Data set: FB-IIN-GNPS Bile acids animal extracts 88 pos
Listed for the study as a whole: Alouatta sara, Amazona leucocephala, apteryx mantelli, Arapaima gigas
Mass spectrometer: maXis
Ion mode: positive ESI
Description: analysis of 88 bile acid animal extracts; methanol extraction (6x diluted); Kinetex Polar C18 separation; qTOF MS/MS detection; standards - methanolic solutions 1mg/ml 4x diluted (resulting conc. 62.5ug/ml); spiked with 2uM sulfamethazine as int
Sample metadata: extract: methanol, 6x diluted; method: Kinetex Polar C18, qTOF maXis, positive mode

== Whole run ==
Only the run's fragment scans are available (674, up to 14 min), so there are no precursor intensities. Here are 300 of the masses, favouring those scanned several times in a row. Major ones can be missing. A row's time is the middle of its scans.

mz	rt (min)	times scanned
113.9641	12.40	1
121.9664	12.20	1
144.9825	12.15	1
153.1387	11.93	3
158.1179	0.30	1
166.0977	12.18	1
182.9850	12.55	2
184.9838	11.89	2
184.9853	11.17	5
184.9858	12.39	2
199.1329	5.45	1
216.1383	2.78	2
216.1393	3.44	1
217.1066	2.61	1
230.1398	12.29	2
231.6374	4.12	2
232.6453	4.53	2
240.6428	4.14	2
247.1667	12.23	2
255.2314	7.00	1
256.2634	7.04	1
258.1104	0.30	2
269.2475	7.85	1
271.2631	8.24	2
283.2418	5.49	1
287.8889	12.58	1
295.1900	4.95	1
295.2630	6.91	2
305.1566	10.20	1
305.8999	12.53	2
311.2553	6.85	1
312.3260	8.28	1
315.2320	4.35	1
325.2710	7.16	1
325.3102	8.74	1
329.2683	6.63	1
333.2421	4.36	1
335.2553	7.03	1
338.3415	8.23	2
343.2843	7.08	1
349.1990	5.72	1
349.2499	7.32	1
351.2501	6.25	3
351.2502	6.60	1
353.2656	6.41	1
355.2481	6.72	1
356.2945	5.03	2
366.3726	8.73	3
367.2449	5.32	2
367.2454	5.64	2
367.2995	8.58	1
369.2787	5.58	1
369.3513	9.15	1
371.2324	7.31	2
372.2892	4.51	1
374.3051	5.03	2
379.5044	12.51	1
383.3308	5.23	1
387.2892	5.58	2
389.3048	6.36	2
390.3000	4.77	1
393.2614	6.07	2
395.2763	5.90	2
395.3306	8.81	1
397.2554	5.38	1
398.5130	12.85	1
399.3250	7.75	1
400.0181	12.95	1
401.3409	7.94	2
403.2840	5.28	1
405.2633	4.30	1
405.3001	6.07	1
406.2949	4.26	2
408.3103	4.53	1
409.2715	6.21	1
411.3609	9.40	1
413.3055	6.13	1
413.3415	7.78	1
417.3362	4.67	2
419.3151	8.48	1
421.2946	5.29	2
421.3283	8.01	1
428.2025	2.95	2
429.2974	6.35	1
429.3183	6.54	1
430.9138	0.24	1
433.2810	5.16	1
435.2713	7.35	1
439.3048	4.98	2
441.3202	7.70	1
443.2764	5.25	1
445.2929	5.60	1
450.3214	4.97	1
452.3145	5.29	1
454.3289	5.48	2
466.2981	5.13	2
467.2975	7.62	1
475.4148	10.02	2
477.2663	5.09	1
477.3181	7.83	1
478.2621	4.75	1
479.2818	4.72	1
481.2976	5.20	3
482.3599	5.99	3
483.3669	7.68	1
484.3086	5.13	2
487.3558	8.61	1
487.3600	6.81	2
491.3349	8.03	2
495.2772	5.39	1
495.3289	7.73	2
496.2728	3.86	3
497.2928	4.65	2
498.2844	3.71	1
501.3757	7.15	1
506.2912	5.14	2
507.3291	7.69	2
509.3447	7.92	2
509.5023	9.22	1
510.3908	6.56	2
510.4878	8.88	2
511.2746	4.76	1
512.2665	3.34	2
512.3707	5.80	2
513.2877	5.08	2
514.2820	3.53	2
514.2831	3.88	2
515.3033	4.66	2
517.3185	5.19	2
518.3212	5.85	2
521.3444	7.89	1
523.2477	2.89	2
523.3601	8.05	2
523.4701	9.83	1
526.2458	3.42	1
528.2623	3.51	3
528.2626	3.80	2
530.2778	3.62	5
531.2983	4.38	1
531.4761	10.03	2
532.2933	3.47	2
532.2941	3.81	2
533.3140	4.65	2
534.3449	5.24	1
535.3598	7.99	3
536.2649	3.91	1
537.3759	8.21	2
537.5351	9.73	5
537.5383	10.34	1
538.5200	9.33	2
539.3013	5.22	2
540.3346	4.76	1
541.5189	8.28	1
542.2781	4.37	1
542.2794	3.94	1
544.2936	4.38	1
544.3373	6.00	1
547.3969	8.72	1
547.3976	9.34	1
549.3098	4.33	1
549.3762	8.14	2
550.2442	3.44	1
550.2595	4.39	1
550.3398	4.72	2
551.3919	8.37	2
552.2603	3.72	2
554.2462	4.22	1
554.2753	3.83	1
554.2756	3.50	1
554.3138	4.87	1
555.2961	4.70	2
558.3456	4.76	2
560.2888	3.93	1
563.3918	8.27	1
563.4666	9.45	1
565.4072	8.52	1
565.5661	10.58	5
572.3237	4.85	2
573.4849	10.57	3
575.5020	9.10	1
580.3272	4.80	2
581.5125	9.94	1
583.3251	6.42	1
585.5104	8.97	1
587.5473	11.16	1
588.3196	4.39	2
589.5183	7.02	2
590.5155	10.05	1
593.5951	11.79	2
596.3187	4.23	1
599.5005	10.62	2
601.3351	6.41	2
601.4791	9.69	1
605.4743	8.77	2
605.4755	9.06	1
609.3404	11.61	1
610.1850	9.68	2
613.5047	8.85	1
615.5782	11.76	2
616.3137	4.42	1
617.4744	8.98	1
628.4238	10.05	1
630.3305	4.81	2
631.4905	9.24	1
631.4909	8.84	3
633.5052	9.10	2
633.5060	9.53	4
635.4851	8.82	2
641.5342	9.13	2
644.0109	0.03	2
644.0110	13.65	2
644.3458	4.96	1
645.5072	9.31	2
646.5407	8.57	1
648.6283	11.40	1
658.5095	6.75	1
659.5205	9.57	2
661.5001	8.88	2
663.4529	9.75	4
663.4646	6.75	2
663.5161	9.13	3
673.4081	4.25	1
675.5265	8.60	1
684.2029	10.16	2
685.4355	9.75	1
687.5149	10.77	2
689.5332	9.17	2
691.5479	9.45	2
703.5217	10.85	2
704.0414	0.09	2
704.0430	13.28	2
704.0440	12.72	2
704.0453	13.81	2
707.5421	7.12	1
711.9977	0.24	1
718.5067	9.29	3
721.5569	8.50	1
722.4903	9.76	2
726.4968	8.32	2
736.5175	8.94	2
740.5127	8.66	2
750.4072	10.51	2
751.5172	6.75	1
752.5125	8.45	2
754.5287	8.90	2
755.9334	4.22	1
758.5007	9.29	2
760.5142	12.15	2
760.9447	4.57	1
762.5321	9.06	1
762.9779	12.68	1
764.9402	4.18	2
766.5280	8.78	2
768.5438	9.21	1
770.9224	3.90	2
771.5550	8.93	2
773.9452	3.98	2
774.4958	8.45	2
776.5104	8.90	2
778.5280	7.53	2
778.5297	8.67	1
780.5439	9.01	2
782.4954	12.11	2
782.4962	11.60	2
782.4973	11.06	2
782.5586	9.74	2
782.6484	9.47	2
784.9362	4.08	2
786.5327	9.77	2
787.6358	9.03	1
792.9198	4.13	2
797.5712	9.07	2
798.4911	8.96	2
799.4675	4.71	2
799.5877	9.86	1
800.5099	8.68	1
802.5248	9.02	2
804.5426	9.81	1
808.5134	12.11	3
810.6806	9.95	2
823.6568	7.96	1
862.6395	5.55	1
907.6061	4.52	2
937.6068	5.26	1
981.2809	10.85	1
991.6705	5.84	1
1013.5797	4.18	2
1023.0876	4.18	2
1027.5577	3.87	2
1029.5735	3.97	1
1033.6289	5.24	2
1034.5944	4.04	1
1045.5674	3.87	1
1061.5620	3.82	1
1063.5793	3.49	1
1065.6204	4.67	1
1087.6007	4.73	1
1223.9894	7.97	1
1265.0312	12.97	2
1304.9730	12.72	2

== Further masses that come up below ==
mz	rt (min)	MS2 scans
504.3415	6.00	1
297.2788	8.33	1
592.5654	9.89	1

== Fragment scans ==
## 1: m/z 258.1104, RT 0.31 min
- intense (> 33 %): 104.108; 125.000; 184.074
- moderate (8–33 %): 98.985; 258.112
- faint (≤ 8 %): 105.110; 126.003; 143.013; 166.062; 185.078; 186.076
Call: [M+H]+ of Glycero-3-phosphocholine (C8H20NO6P); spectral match. C[N+](C)(C)CCOP(=O)([O-])OCC(O)CO. Compound class: Lipids and lipid-like molecules > Glycerophospholipids.
Annotated peaks: 104.108: C5H14NO+ choline | 125.000: C2H6O4P+ | 166.062: C5H13NO3P+ (piece *P(=O)([O-])OCC[N+](C)(C)C) | 184.074: C5H15NO4P+ phosphocholine head group | 258.112: precursor

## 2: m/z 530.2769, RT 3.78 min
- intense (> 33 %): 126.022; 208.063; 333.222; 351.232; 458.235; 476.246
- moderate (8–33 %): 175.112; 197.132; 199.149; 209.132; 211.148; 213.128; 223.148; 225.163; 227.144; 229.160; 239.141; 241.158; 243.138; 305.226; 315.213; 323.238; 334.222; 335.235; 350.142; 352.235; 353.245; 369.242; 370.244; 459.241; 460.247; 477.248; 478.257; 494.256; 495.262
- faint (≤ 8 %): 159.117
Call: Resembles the [M+H]+ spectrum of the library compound (CC(CCC(=O)NCCS(=O)(=O)O)C1CCC2C3C(O)CC4CC(=O)CCC4(C)C3CC(O)C12C, m/z 514.2833); the precursor differs by +O. (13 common, 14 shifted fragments) So [M+H]+ of C26H43NO8S. Treat the relationship as a lead only.
Annotated peaks: 126.022: C2H8NO3S+ | 159.117: C12H15+ | 175.112: C12H15O+ | 197.132: C15H17+ | 199.149: C15H19+ | 208.063: C7H14NO4S+ | 209.132: C16H17+ | 211.148: C16H19+ | 223.148: C17H19+ | 227.144: C16H19O+ | 229.160: C16H21O+ | 243.138: C16H19O2+ | 333.222: C24H29O+ | 351.232: C24H31O2+ | 369.242: C24H33O3+ | 476.246: C26H38NO5S+ (3 H2O lost) | 494.256: C26H40NO6S+ (2 H2O lost)

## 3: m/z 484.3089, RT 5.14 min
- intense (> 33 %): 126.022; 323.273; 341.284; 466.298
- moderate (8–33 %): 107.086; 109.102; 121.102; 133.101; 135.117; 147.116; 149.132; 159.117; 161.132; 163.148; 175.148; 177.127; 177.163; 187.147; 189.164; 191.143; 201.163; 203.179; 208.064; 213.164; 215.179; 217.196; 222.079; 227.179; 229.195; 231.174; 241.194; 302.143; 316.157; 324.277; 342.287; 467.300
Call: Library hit: Taurolithocholic acid; C26H45NO5S; [M+H]+; C1CC2CC(O)CCC2(C)C2CCC3(C)C(C(C)CCC(=O)NCCS(=O)(=O)O)CCC3C12. Regioisomers cannot be ruled out by MS2. (Steroids and steroid derivatives).
Annotated peaks: 107.086: C8H11+ | 109.102: C8H13+ | 121.102: C9H13+ | 126.022: C2H8NO3S+ | 133.101: C10H13+ | 135.117: C10H15+ | 147.116: C11H15+ | 149.132: C11H17+ | 159.117: C12H15+ | 161.132: C12H17+ | 163.148: C12H19+ | 175.148: C13H19+ | 177.127: C12H17O+ | 177.163: C13H21+ | 187.147: C14H19+ | 189.164: C14H21+ | 191.143: C13H19O+ | 201.163: C15H21+ | 203.179: C15H23+ | 208.064: C7H14NO4S+ (piece *C(C)CCC(=O)NCCS(=O)(=O)O) | 213.164: C16H21+ | 215.179: C16H23+ | 217.196: C16H25+ | 222.079: C8H16NO4S+ | 227.179: C17H23+ | 229.195: C17H25+ | 231.174: C16H23O+ | 241.194: C18H25+ | 302.143: C14H24NO4S+ | 316.157: C15H26NO4S+ | 323.273: C24H35+ | 341.284: C24H37O+ | 466.298: C26H44NO4S+ (H2O lost)

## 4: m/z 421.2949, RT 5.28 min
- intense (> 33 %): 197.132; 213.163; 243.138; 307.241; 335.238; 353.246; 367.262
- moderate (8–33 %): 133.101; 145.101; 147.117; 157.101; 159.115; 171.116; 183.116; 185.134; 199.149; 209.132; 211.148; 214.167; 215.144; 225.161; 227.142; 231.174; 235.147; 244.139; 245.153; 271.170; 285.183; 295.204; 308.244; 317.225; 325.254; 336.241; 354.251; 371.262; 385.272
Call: Tentatively COC(=O)CCC(C)C1CCC2C3C(O)CC4CC(O)CCC4(C)C3CC(=O)C12C (C25H40O5, [M+H]+). (p = 0.52). Likely class: Steroids and steroid derivatives.
Ranked candidates for C25H40O5 [M+H]+: 0.52 COC(=O)CCC(C)C1CCC2C3C(O)CC4CC(O)CCC4(C)C3CC(=O)C12C | 0.10 COC(=O)CCC(C)C1CCC2C3CCC4CC(O)CCC4(C)C3C(O)C(=O)C12C | 0.03 COC1CCC2(C)C(C1)CC(O)C1C2CC(=O)C2(C)C(C(C)CCC(=O)O)CCC12 (in silico) | 0.35 other
Annotated peaks: 133.101: C10H13+ | 145.101: C11H13+ | 147.117: C11H15+ | 157.101: C12H13+ | 171.116: C13H15+ | 183.116: C14H15+ | 197.132: C15H17+ | 209.132: C16H17+ | 211.148: C16H19+ | 231.174: C16H23O+ | 245.153: C16H21O2+ | 307.241: C23H31+ | 317.225: C24H29+ | 335.238: C24H31O+ | 353.246: C24H33O2+ | 367.262: C25H35O2+ (3 H2O lost)

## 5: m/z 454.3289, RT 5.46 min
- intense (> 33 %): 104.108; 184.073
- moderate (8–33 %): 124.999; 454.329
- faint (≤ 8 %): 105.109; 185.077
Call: Probably LPC O-14:0, C22H48NO6P, as [M+H]+. (p = 0.79).
Annotated peaks: 104.108: C5H14NO+ | 124.999: C2H6O4P+ | 184.073: C5H15NO4P+ | 454.329: precursor

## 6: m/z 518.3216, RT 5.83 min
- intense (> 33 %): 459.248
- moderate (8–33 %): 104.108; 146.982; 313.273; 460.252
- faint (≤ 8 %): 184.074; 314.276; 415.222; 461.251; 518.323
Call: C24H50NO7P, [M+Na]+: LPC 16:0 or an isomer (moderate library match). Branching and the place of the chain on the backbone are not determined. Compound class: lysophosphatidylcholine.
Annotated peaks: 104.108: C5H14NO+ | 146.982: C2H5NaO4P+ | 313.273: C19H37O3+ | 415.222: C19H37NaO6P+ | 459.248: C21H41NaO7P+ (C3H9N lost) | 518.323: precursor

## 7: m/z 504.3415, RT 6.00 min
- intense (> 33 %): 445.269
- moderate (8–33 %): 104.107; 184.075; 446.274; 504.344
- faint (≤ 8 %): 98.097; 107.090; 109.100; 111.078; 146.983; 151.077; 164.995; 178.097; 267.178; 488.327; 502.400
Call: A weak lead: LPC O-16:0, C24H52NO6P, [M+Na]+. (p = 0.53).
Annotated peaks: 98.097: C6H12N+ | 104.107: C5H14NO+ | 146.983: C4H4O4P+ | 445.269: C21H43NaO6P+ (C3H9N lost) | 504.344: precursor

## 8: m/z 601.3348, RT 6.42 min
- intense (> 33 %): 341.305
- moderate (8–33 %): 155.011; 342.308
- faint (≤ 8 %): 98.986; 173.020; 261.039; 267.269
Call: Probably LPI 18:0, C27H53O12P, as [M+H]+. (p = 0.78).
Annotated peaks: 155.011: C3H8O5P+ | 173.020: C3H10O6P+ | 341.305: C21H41O3+

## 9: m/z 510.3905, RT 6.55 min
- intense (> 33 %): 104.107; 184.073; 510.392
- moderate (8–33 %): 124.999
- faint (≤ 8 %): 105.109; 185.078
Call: Probably LPC O-18:0, C26H56NO6P, as [M+H]+. (p = 0.76).
Annotated peaks: 104.107: C5H14NO+ | 124.999: C2H6O4P+ | 184.073: C5H15NO4P+ | 510.392: precursor

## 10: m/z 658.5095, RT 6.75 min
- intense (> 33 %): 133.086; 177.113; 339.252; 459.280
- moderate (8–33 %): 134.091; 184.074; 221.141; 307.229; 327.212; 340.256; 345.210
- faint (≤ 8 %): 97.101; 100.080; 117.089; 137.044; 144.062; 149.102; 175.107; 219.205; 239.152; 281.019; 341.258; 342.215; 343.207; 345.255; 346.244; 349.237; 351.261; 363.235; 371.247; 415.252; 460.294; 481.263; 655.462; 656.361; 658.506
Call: Tentatively C13-Alcohol-10-ethoxylate, CCCCCCCCCCCCCOCCOCCOCCOCCOCCOCCOCCOCCOCCOCCO or a related isomer (C33H68O11, [M+NH4]+). (p = 0.50).
Annotated peaks: 97.101: C7H13+ | 133.086: C6H13O3+ | 137.044: C4H9O5+ | 177.113: C8H17O4+ | 221.141: C13H19NO2+• | 307.229: C22H29N+• | 339.252: C20H35O4+ | 349.237: C21H33O4+ | 415.252: C18H39O10+ | 459.280: C20H43O11+ | 658.506: precursor

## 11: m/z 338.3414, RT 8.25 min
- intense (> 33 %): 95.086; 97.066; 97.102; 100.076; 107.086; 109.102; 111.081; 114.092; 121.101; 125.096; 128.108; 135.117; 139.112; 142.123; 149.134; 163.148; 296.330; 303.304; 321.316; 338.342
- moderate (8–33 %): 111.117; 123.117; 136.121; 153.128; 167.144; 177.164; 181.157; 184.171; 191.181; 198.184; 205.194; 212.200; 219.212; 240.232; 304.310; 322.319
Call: A weak lead: FA 22:1 amide, C22H43NO, [M+H]+. (p = 0.50).
Annotated peaks: 95.086: C7H11+ | 97.102: C7H13+ | 100.076: C5H10NO+ | 107.086: C8H11+ | 109.102: C8H13+ | 111.081: C7H11O+ | 111.117: C8H15+ | 114.092: C6H12NO+ | 121.101: C9H13+ | 123.117: C9H15+ | 125.096: C8H13O+ | 128.108: C7H14NO+ | 135.117: C10H15+ | 139.112: C9H15O+ | 142.123: C8H16NO+ | 153.128: C10H17O+ | 163.148: C12H19+ | 167.144: C11H19O+ | 177.164: C13H21+ | 198.184: C12H24NO+ | 240.232: C15H30NO+ (C7H14 lost) | 303.304: C22H39+ (H2O + NH3 lost) | 321.316: C22H41O+ (NH3 lost) | 338.342: precursor

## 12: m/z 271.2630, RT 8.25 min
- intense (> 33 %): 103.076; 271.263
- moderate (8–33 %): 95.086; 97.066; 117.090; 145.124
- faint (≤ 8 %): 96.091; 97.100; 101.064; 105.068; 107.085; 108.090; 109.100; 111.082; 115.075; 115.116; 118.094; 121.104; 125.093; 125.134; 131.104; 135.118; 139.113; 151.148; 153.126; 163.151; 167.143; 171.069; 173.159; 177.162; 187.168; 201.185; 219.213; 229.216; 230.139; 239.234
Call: Tentatively Methyl hexadecanoate, CCCCCCCCCCCCCCCC(=O)OC or a related isomer (C17H34O2, [M+H]+).

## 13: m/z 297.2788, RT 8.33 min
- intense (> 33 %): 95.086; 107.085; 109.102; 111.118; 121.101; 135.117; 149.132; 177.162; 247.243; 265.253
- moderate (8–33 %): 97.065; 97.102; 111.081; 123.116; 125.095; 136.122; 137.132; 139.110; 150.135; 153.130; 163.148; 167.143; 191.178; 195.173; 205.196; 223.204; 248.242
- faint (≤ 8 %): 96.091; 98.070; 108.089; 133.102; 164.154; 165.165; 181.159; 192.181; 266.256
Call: A weak lead: FA 18:1 methyl ester, C19H36O2, [M+H]+. (p = 0.56).
Annotated peaks: 95.086: C7H11+ | 97.065: C6H9O+ | 97.102: C7H13+ | 107.085: C8H11+ | 109.102: C8H13+ | 111.081: C7H11O+ | 121.101: C9H13+ | 123.116: C9H15+ | 125.095: C8H13O+ | 135.117: C10H15+ | 137.132: C10H17+ | 149.132: C11H17+ | 163.148: C12H19+ | 167.143: C11H19O+ | 181.159: C12H21O+ | 247.243: C18H31+ | 265.253: C18H33O+ (CH4O lost)

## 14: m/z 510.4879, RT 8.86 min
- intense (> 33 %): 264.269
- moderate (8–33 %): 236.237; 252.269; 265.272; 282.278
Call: ceramide; Cer 18:1;O2/14:0; C32H63NO3; [M+H]+.
Annotated peaks: 236.237: C16H30N+ | 252.269: C17H34N+ | 264.269: C18H34N+ | 282.278: C18H36NO+

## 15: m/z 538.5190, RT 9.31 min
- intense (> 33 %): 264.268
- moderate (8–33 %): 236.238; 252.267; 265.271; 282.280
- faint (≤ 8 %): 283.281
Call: [M+H]+ of Cer 18:1;O2/16:0, C34H67NO3 (rule-based lipid annotation).
Annotated peaks: 236.238: C16H30N+ | 264.268: C18H34N+ | 282.280: C18H36NO+

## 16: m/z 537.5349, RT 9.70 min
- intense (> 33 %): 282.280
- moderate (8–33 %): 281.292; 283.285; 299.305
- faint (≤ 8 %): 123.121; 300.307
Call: C34H69N2O2+; most likely C34H68N2O2 as [M+H]+. No structure assigned. This scan alone may not settle the call. (p = 0.75).
Ranked candidates for C34H68N2O2 [M+H]+: 0.36 N-[2-(hexadecanoylamino)ethyl]hexadecanamide, CCCCCCCCCCCCCCCC(=O)NCCNC(=O)CCCCCCCCCCCCCCC | 0.64 other
Annotated peaks: 282.280: C18H36NO+ | 299.305: C18H39N2O+

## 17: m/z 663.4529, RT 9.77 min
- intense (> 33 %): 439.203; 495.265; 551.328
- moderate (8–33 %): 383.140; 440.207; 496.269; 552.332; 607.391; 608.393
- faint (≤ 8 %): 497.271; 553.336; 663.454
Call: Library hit: Tris(2,4-di-tert-butylphenyl)phosphate; C42H63O4P; [M+H]+; CC(C)(C)c1ccc(OP(=O)(Oc2ccc(C(C)(C)C)cc2C(C)(C)C)Oc2ccc(C(C)(C)C)cc2C(C)(C)C)c(C(C)(C)C)c1. Belongs to Organic phosphoric acids and derivatives.
Annotated peaks: 383.140: C22H24O4P+ | 439.203: C26H32O4P+ | 495.265: C30H40O4P+ | 551.328: C34H48O4P+ | 607.391: C38H56O4P+ (C4H8 lost) | 663.454: precursor

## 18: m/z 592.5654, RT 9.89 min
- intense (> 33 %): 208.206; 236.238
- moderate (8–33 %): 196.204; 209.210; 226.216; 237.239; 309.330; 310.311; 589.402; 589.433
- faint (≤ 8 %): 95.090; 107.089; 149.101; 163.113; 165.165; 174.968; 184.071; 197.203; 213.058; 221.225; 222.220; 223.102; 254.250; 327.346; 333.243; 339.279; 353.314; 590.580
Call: Probably Cer 38:2;O2, C38H73NO3, as [M+H]+. (p = 0.77).
Annotated peaks: 208.206: C14H26N+ | 226.216: C14H28NO+ | 236.238: C16H30N+ | 310.311: C20H40NO+

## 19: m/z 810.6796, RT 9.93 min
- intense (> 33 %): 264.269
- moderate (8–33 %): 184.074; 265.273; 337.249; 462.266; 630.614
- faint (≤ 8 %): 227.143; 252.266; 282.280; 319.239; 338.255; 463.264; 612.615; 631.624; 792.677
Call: HexCer 18:1;O2/24:1, C48H91NO8, [M+H]+; hexosylceramide by its class-specific fragments.
Annotated peaks: 264.269: C18H34N+ | 282.280: C18H36NO+

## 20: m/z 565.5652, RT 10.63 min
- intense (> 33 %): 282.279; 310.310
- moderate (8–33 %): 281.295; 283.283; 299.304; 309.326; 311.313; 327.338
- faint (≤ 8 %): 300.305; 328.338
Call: C36H73N2O2+; most likely C36H72N2O2 as [M+H]+. No structure assigned. (p = 0.99). Likely class: Fatty Acyls.
Ranked candidates for C36H72N2O2 [M+H]+: 0.52 N-[2-(hexadecanoylamino)ethyl]octadecanamide, CCCCCCCCCCCCCCCCCC(=O)NCCNC(=O)CCCCCCCCCCCCCCC | 0.48 other
Annotated peaks: 281.295: C18H37N2+ | 282.279: C18H36NO+ | 309.326: C20H41N2+ | 310.310: C20H40NO+ | 327.338: C20H43N2O+

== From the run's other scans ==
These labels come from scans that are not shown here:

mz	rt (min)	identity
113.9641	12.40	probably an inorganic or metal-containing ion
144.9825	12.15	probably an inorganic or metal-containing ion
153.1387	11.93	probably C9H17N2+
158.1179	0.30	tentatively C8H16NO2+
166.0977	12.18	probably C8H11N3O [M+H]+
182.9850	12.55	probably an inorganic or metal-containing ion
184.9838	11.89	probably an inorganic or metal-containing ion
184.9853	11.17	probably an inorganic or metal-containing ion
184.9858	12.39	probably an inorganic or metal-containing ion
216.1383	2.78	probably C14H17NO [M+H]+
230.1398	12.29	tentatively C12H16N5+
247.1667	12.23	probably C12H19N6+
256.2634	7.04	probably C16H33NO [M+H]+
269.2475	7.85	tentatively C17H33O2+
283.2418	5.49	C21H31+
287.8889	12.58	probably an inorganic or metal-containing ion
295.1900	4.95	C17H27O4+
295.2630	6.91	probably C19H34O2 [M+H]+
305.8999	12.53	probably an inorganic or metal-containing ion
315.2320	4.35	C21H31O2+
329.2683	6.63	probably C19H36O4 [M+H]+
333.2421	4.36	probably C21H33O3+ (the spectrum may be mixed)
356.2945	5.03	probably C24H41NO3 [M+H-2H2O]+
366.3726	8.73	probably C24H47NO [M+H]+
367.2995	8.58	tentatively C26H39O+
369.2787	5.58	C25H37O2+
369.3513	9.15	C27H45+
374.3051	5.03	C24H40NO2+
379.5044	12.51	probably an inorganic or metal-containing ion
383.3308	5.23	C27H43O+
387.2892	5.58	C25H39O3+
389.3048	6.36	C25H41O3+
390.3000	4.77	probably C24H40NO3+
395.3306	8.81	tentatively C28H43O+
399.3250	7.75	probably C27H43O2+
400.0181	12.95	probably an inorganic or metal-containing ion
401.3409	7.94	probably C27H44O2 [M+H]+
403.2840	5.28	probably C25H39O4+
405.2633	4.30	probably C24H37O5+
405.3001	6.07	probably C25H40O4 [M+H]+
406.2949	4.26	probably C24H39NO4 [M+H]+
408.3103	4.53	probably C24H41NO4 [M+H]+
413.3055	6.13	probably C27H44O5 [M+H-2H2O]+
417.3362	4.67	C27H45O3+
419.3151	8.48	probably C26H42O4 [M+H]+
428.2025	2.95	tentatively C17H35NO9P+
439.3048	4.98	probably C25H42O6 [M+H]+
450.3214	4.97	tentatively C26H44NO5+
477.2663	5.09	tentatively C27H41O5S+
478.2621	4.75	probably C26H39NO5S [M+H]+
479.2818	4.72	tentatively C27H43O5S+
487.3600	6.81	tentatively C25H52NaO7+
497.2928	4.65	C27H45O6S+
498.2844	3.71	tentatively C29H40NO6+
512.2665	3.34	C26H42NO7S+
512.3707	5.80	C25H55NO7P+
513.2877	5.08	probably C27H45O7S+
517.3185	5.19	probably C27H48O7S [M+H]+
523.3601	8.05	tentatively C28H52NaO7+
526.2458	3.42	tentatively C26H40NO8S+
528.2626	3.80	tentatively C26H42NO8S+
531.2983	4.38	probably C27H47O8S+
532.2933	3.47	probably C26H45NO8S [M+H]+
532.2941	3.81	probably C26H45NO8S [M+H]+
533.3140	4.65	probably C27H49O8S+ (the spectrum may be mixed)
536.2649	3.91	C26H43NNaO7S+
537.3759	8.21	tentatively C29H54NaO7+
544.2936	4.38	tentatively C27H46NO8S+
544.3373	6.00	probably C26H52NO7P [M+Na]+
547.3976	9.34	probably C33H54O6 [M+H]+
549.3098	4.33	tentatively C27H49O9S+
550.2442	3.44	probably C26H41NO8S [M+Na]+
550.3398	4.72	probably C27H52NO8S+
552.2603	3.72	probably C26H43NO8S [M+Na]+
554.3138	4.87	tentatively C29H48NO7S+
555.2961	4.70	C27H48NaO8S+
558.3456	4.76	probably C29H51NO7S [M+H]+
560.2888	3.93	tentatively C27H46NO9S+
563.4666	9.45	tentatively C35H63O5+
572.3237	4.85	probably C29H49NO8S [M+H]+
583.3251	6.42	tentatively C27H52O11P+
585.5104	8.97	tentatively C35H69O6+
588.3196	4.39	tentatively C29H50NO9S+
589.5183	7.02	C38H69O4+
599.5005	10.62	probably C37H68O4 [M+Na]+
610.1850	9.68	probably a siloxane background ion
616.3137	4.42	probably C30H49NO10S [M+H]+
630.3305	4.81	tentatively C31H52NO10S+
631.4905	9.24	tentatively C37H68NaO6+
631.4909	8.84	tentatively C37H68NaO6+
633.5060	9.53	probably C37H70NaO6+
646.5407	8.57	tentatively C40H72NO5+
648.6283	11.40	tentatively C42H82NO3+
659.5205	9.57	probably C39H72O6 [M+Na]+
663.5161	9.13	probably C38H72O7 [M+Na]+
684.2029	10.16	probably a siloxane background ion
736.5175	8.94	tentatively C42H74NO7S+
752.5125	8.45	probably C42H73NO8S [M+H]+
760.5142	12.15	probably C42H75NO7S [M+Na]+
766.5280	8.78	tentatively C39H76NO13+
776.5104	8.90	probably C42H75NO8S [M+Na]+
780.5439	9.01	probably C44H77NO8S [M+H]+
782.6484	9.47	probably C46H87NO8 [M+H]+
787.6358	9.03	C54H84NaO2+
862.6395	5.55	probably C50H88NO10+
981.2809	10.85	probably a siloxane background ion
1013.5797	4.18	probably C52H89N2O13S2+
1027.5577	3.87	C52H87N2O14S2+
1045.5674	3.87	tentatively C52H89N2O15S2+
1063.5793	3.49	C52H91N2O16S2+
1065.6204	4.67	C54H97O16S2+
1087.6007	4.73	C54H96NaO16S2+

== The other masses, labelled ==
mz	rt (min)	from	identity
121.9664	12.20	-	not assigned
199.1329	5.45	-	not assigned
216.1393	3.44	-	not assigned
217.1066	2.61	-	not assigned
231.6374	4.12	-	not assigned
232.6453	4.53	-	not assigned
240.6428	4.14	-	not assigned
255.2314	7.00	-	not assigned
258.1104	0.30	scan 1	putatively Glycero-3-phosphocholine, C8H20NO6P [M+H]+
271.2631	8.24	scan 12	tentatively Methyl hexadecanoate or an isomer, C17H34O2 [M+H]+
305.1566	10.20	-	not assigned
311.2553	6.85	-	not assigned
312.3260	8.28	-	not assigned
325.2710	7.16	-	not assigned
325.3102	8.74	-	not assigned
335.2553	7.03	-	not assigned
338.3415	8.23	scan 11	tentatively FA 22:1 amide, C22H43NO [M+H]+, usually a lab contaminant
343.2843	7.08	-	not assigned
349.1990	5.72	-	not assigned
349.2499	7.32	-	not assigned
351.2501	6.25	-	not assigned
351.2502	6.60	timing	probably [M+Na]+ of the molecule that gives 329.2683 (C19H36O4)
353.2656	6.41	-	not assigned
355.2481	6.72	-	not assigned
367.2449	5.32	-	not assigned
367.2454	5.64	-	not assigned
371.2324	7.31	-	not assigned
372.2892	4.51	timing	probably [M+H-2H2O]+ of the molecule that gives 408.3103 (C24H41NO4)
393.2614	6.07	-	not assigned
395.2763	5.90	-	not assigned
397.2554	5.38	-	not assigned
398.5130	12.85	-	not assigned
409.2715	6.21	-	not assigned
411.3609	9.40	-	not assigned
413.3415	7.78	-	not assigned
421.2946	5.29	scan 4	tentatively COC(=O)CCC(C)C1CCC2C3C(O)CC4CC(O)CCC4(C)C3CC(=O)C12C, C25H40O5 [M+H]+
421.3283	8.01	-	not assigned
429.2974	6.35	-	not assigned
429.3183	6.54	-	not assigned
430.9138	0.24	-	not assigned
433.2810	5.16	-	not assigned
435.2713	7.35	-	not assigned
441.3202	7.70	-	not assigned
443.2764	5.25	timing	probably [M+Na]+ of the molecule that gives 421.2946 (C25H40O5)
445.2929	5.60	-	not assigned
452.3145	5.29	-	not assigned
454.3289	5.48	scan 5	likely LPC O-14:0, C22H48NO6P [M+H]+
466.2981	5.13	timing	probably [M+H-H2O]+ of the molecule that gives 484.3086 (putatively Taurolithocholic acid)
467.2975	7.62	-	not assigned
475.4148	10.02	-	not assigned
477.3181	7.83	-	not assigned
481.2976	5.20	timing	probably [M+H-2H2O]+ of the molecule that gives 517.3185 (C27H48O7S)
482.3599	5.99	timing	probably [M+H]+ of the molecule that gives 504.3415 (tentatively LPC O-16:0)
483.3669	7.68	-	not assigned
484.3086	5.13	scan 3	putatively Taurolithocholic acid, C26H45NO5S [M+H]+
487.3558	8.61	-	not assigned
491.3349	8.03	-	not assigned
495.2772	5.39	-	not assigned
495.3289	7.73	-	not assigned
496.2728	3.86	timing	probably [M+H-2H2O]+ of the molecule that gives 532.2941 (C26H45NO8S)
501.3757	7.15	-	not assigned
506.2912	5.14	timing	probably [M+Na]+ of the molecule that gives 484.3086 (putatively Taurolithocholic acid)
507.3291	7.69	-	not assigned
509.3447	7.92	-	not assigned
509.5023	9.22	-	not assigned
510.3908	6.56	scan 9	likely LPC O-18:0, C26H56NO6P [M+H]+
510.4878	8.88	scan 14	Cer 18:1;O2/14:0, C32H63NO3 [M+H]+
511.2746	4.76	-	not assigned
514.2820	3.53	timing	probably [M+H-H2O]+ of the molecule that gives 532.2933 (C26H45NO8S)
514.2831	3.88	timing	probably [M+H-H2O]+ of the molecule that gives 532.2941 (C26H45NO8S)
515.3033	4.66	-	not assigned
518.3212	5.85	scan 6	tentatively LPC 16:0 or an isomer, C24H50NO7P [M+Na]+
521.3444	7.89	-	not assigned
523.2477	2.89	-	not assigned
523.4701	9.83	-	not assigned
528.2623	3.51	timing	probably [M+H]+ of the molecule that gives 550.2442 (C26H41NO8S)
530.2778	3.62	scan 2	probably C26H43NO8S [M+H]+
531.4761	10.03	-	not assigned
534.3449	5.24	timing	probably [M+NH4]+ of the molecule that gives 517.3185 (C27H48O7S)
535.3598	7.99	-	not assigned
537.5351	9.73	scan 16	probably C34H68N2O2 [M+H]+
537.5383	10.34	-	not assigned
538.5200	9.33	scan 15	Cer 18:1;O2/16:0, C34H67NO3 [M+H]+
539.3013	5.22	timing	probably [M+Na]+ of the molecule that gives 517.3185 (C27H48O7S)
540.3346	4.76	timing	probably [M+H-H2O]+ of the molecule that gives 558.3456 (C29H51NO7S)
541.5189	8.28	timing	probably [2M+H]+ of the molecule that gives 271.2631 (tentatively Methyl hexadecanoate or an isomer)
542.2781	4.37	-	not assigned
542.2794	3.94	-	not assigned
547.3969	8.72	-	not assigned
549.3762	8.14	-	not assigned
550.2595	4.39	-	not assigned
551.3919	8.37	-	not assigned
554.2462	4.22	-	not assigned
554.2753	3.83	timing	probably [M+Na]+ of the molecule that gives 532.2941 (C26H45NO8S)
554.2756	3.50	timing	probably [M+Na]+ of the molecule that gives 532.2933 (C26H45NO8S)
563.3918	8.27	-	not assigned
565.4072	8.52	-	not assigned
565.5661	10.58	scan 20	probably C36H72N2O2 [M+H]+
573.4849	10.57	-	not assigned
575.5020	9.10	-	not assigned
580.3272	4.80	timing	probably [M+Na]+ of the molecule that gives 558.3456 (C29H51NO7S)
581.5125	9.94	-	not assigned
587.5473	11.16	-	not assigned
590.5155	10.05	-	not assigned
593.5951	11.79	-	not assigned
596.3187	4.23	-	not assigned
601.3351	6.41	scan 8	likely LPI 18:0, C27H53O12P [M+H]+
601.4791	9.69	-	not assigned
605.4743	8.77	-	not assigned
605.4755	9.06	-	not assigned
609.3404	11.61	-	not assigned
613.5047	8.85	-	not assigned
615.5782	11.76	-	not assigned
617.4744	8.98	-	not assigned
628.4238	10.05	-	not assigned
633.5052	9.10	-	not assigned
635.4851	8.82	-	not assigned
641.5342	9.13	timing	probably [M+H]+ of the molecule that gives 663.5161 (C38H72O7)
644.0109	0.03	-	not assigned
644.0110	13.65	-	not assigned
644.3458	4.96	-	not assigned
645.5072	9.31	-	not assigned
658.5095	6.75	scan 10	tentatively C13-Alcohol-10-ethoxylate or an isomer, C33H68O11 [M+NH4]+, usually a lab contaminant
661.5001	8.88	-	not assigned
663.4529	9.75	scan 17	putatively Tris(2,4-di-tert-butylphenyl)phosphate, C42H63O4P [M+H]+, usually a lab contaminant
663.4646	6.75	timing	probably [M+Na]+ of the molecule that gives 658.5095 (tentatively C13-Alcohol-10-ethoxylate or an isomer), usually a lab contaminant
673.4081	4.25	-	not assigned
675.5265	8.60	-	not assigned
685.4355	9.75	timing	probably [M+Na]+ of the molecule that gives 663.4529 (putatively Tris(2,4-di-tert-butylphenyl)phosphate), usually a lab contaminant
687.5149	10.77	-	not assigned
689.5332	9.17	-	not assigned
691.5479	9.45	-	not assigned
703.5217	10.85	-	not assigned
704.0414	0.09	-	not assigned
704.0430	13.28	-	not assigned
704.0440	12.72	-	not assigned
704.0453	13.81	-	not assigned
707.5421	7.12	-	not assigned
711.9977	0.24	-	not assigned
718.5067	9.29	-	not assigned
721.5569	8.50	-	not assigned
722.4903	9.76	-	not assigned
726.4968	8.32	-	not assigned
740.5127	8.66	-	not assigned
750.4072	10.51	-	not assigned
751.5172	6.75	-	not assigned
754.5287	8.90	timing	probably [M+H]+ of the molecule that gives 776.5104 (C42H75NO8S)
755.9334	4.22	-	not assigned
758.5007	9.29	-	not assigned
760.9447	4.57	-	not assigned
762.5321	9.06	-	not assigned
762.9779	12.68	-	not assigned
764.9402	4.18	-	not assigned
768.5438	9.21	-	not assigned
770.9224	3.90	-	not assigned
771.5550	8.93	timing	probably [M+NH4]+ of the molecule that gives 776.5104 (C42H75NO8S)
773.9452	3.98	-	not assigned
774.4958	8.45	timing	probably [M+Na]+ of the molecule that gives 752.5125 (C42H73NO8S)
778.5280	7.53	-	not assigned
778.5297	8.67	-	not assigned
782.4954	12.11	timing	probably [M+2Na-H]+ of the molecule that gives 760.5142 (C42H75NO7S)
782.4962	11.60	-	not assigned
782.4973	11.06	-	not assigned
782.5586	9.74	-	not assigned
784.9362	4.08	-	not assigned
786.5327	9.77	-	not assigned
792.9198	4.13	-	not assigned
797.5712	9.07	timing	probably [M+NH4]+ of the molecule that gives 780.5439 (C44H77NO8S)
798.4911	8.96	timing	probably [M+2Na-H]+ of the molecule that gives 776.5104 (C42H75NO8S)
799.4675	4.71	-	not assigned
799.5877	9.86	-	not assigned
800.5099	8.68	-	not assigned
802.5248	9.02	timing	probably [M+Na]+ of the molecule that gives 780.5439 (C44H77NO8S)
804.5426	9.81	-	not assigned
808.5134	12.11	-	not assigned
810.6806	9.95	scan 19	HexCer 18:1;O2/24:1, C48H91NO8 [M+H]+
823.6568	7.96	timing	probably [2M+Na]+ of the molecule that gives 401.3409 (C27H44O2)
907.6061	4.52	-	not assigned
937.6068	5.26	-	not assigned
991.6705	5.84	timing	probably [2M+H]+ of the molecule that gives 518.3212 (tentatively LPC 16:0 or an isomer)
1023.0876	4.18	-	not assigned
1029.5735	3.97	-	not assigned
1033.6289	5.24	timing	probably [2M+H]+ of the molecule that gives 517.3185 (C27H48O7S)
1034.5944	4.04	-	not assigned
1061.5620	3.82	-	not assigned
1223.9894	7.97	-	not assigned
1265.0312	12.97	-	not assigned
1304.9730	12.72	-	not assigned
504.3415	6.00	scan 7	tentatively LPC O-16:0, C24H52NO6P [M+Na]+
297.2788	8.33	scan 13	tentatively FA 18:1 methyl ester, C19H36O2 [M+H]+
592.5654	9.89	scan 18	likely Cer 38:2;O2, C38H73NO3 [M+H]+

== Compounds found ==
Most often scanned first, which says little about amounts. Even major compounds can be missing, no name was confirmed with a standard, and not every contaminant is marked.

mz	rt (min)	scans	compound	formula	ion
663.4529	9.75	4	putatively Tris(2,4-di-tert-butylphenyl)phosphate, usually a lab contaminant	C42H63O4P	[M+H]+
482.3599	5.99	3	tentatively LPC O-16:0	C24H52NO6P	probably [M+H]+
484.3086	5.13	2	putatively Taurolithocholic acid	C26H45NO5S	[M+H]+
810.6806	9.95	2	HexCer 18:1;O2/24:1	C48H91NO8	[M+H]+
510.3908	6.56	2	likely LPC O-18:0	C26H56NO6P	[M+H]+
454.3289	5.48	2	likely LPC O-14:0	C22H48NO6P	[M+H]+
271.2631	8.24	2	tentatively Methyl hexadecanoate or an isomer	C17H34O2	[M+H]+
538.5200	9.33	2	Cer 18:1;O2/16:0	C34H67NO3	[M+H]+
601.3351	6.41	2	likely LPI 18:0	C27H53O12P	[M+H]+
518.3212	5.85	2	tentatively LPC 16:0 or an isomer	C24H50NO7P	[M+Na]+
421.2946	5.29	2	tentatively COC(=O)CCC(C)C1CCC2C3C(O)CC4CC(O)CCC4(C)C3CC(=O)C12C	C25H40O5	[M+H]+
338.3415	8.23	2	tentatively FA 22:1 amide, usually a lab contaminant	C22H43NO	[M+H]+
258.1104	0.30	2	putatively Glycero-3-phosphocholine	C8H20NO6P	[M+H]+
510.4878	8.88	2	Cer 18:1;O2/14:0	C32H63NO3	[M+H]+
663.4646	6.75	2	tentatively C13-Alcohol-10-ethoxylate or an isomer, usually a lab contaminant	C33H68O11	probably [M+Na]+
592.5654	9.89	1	likely Cer 38:2;O2	C38H73NO3	[M+H]+
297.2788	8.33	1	tentatively FA 18:1 methyl ester	C19H36O2	[M+H]+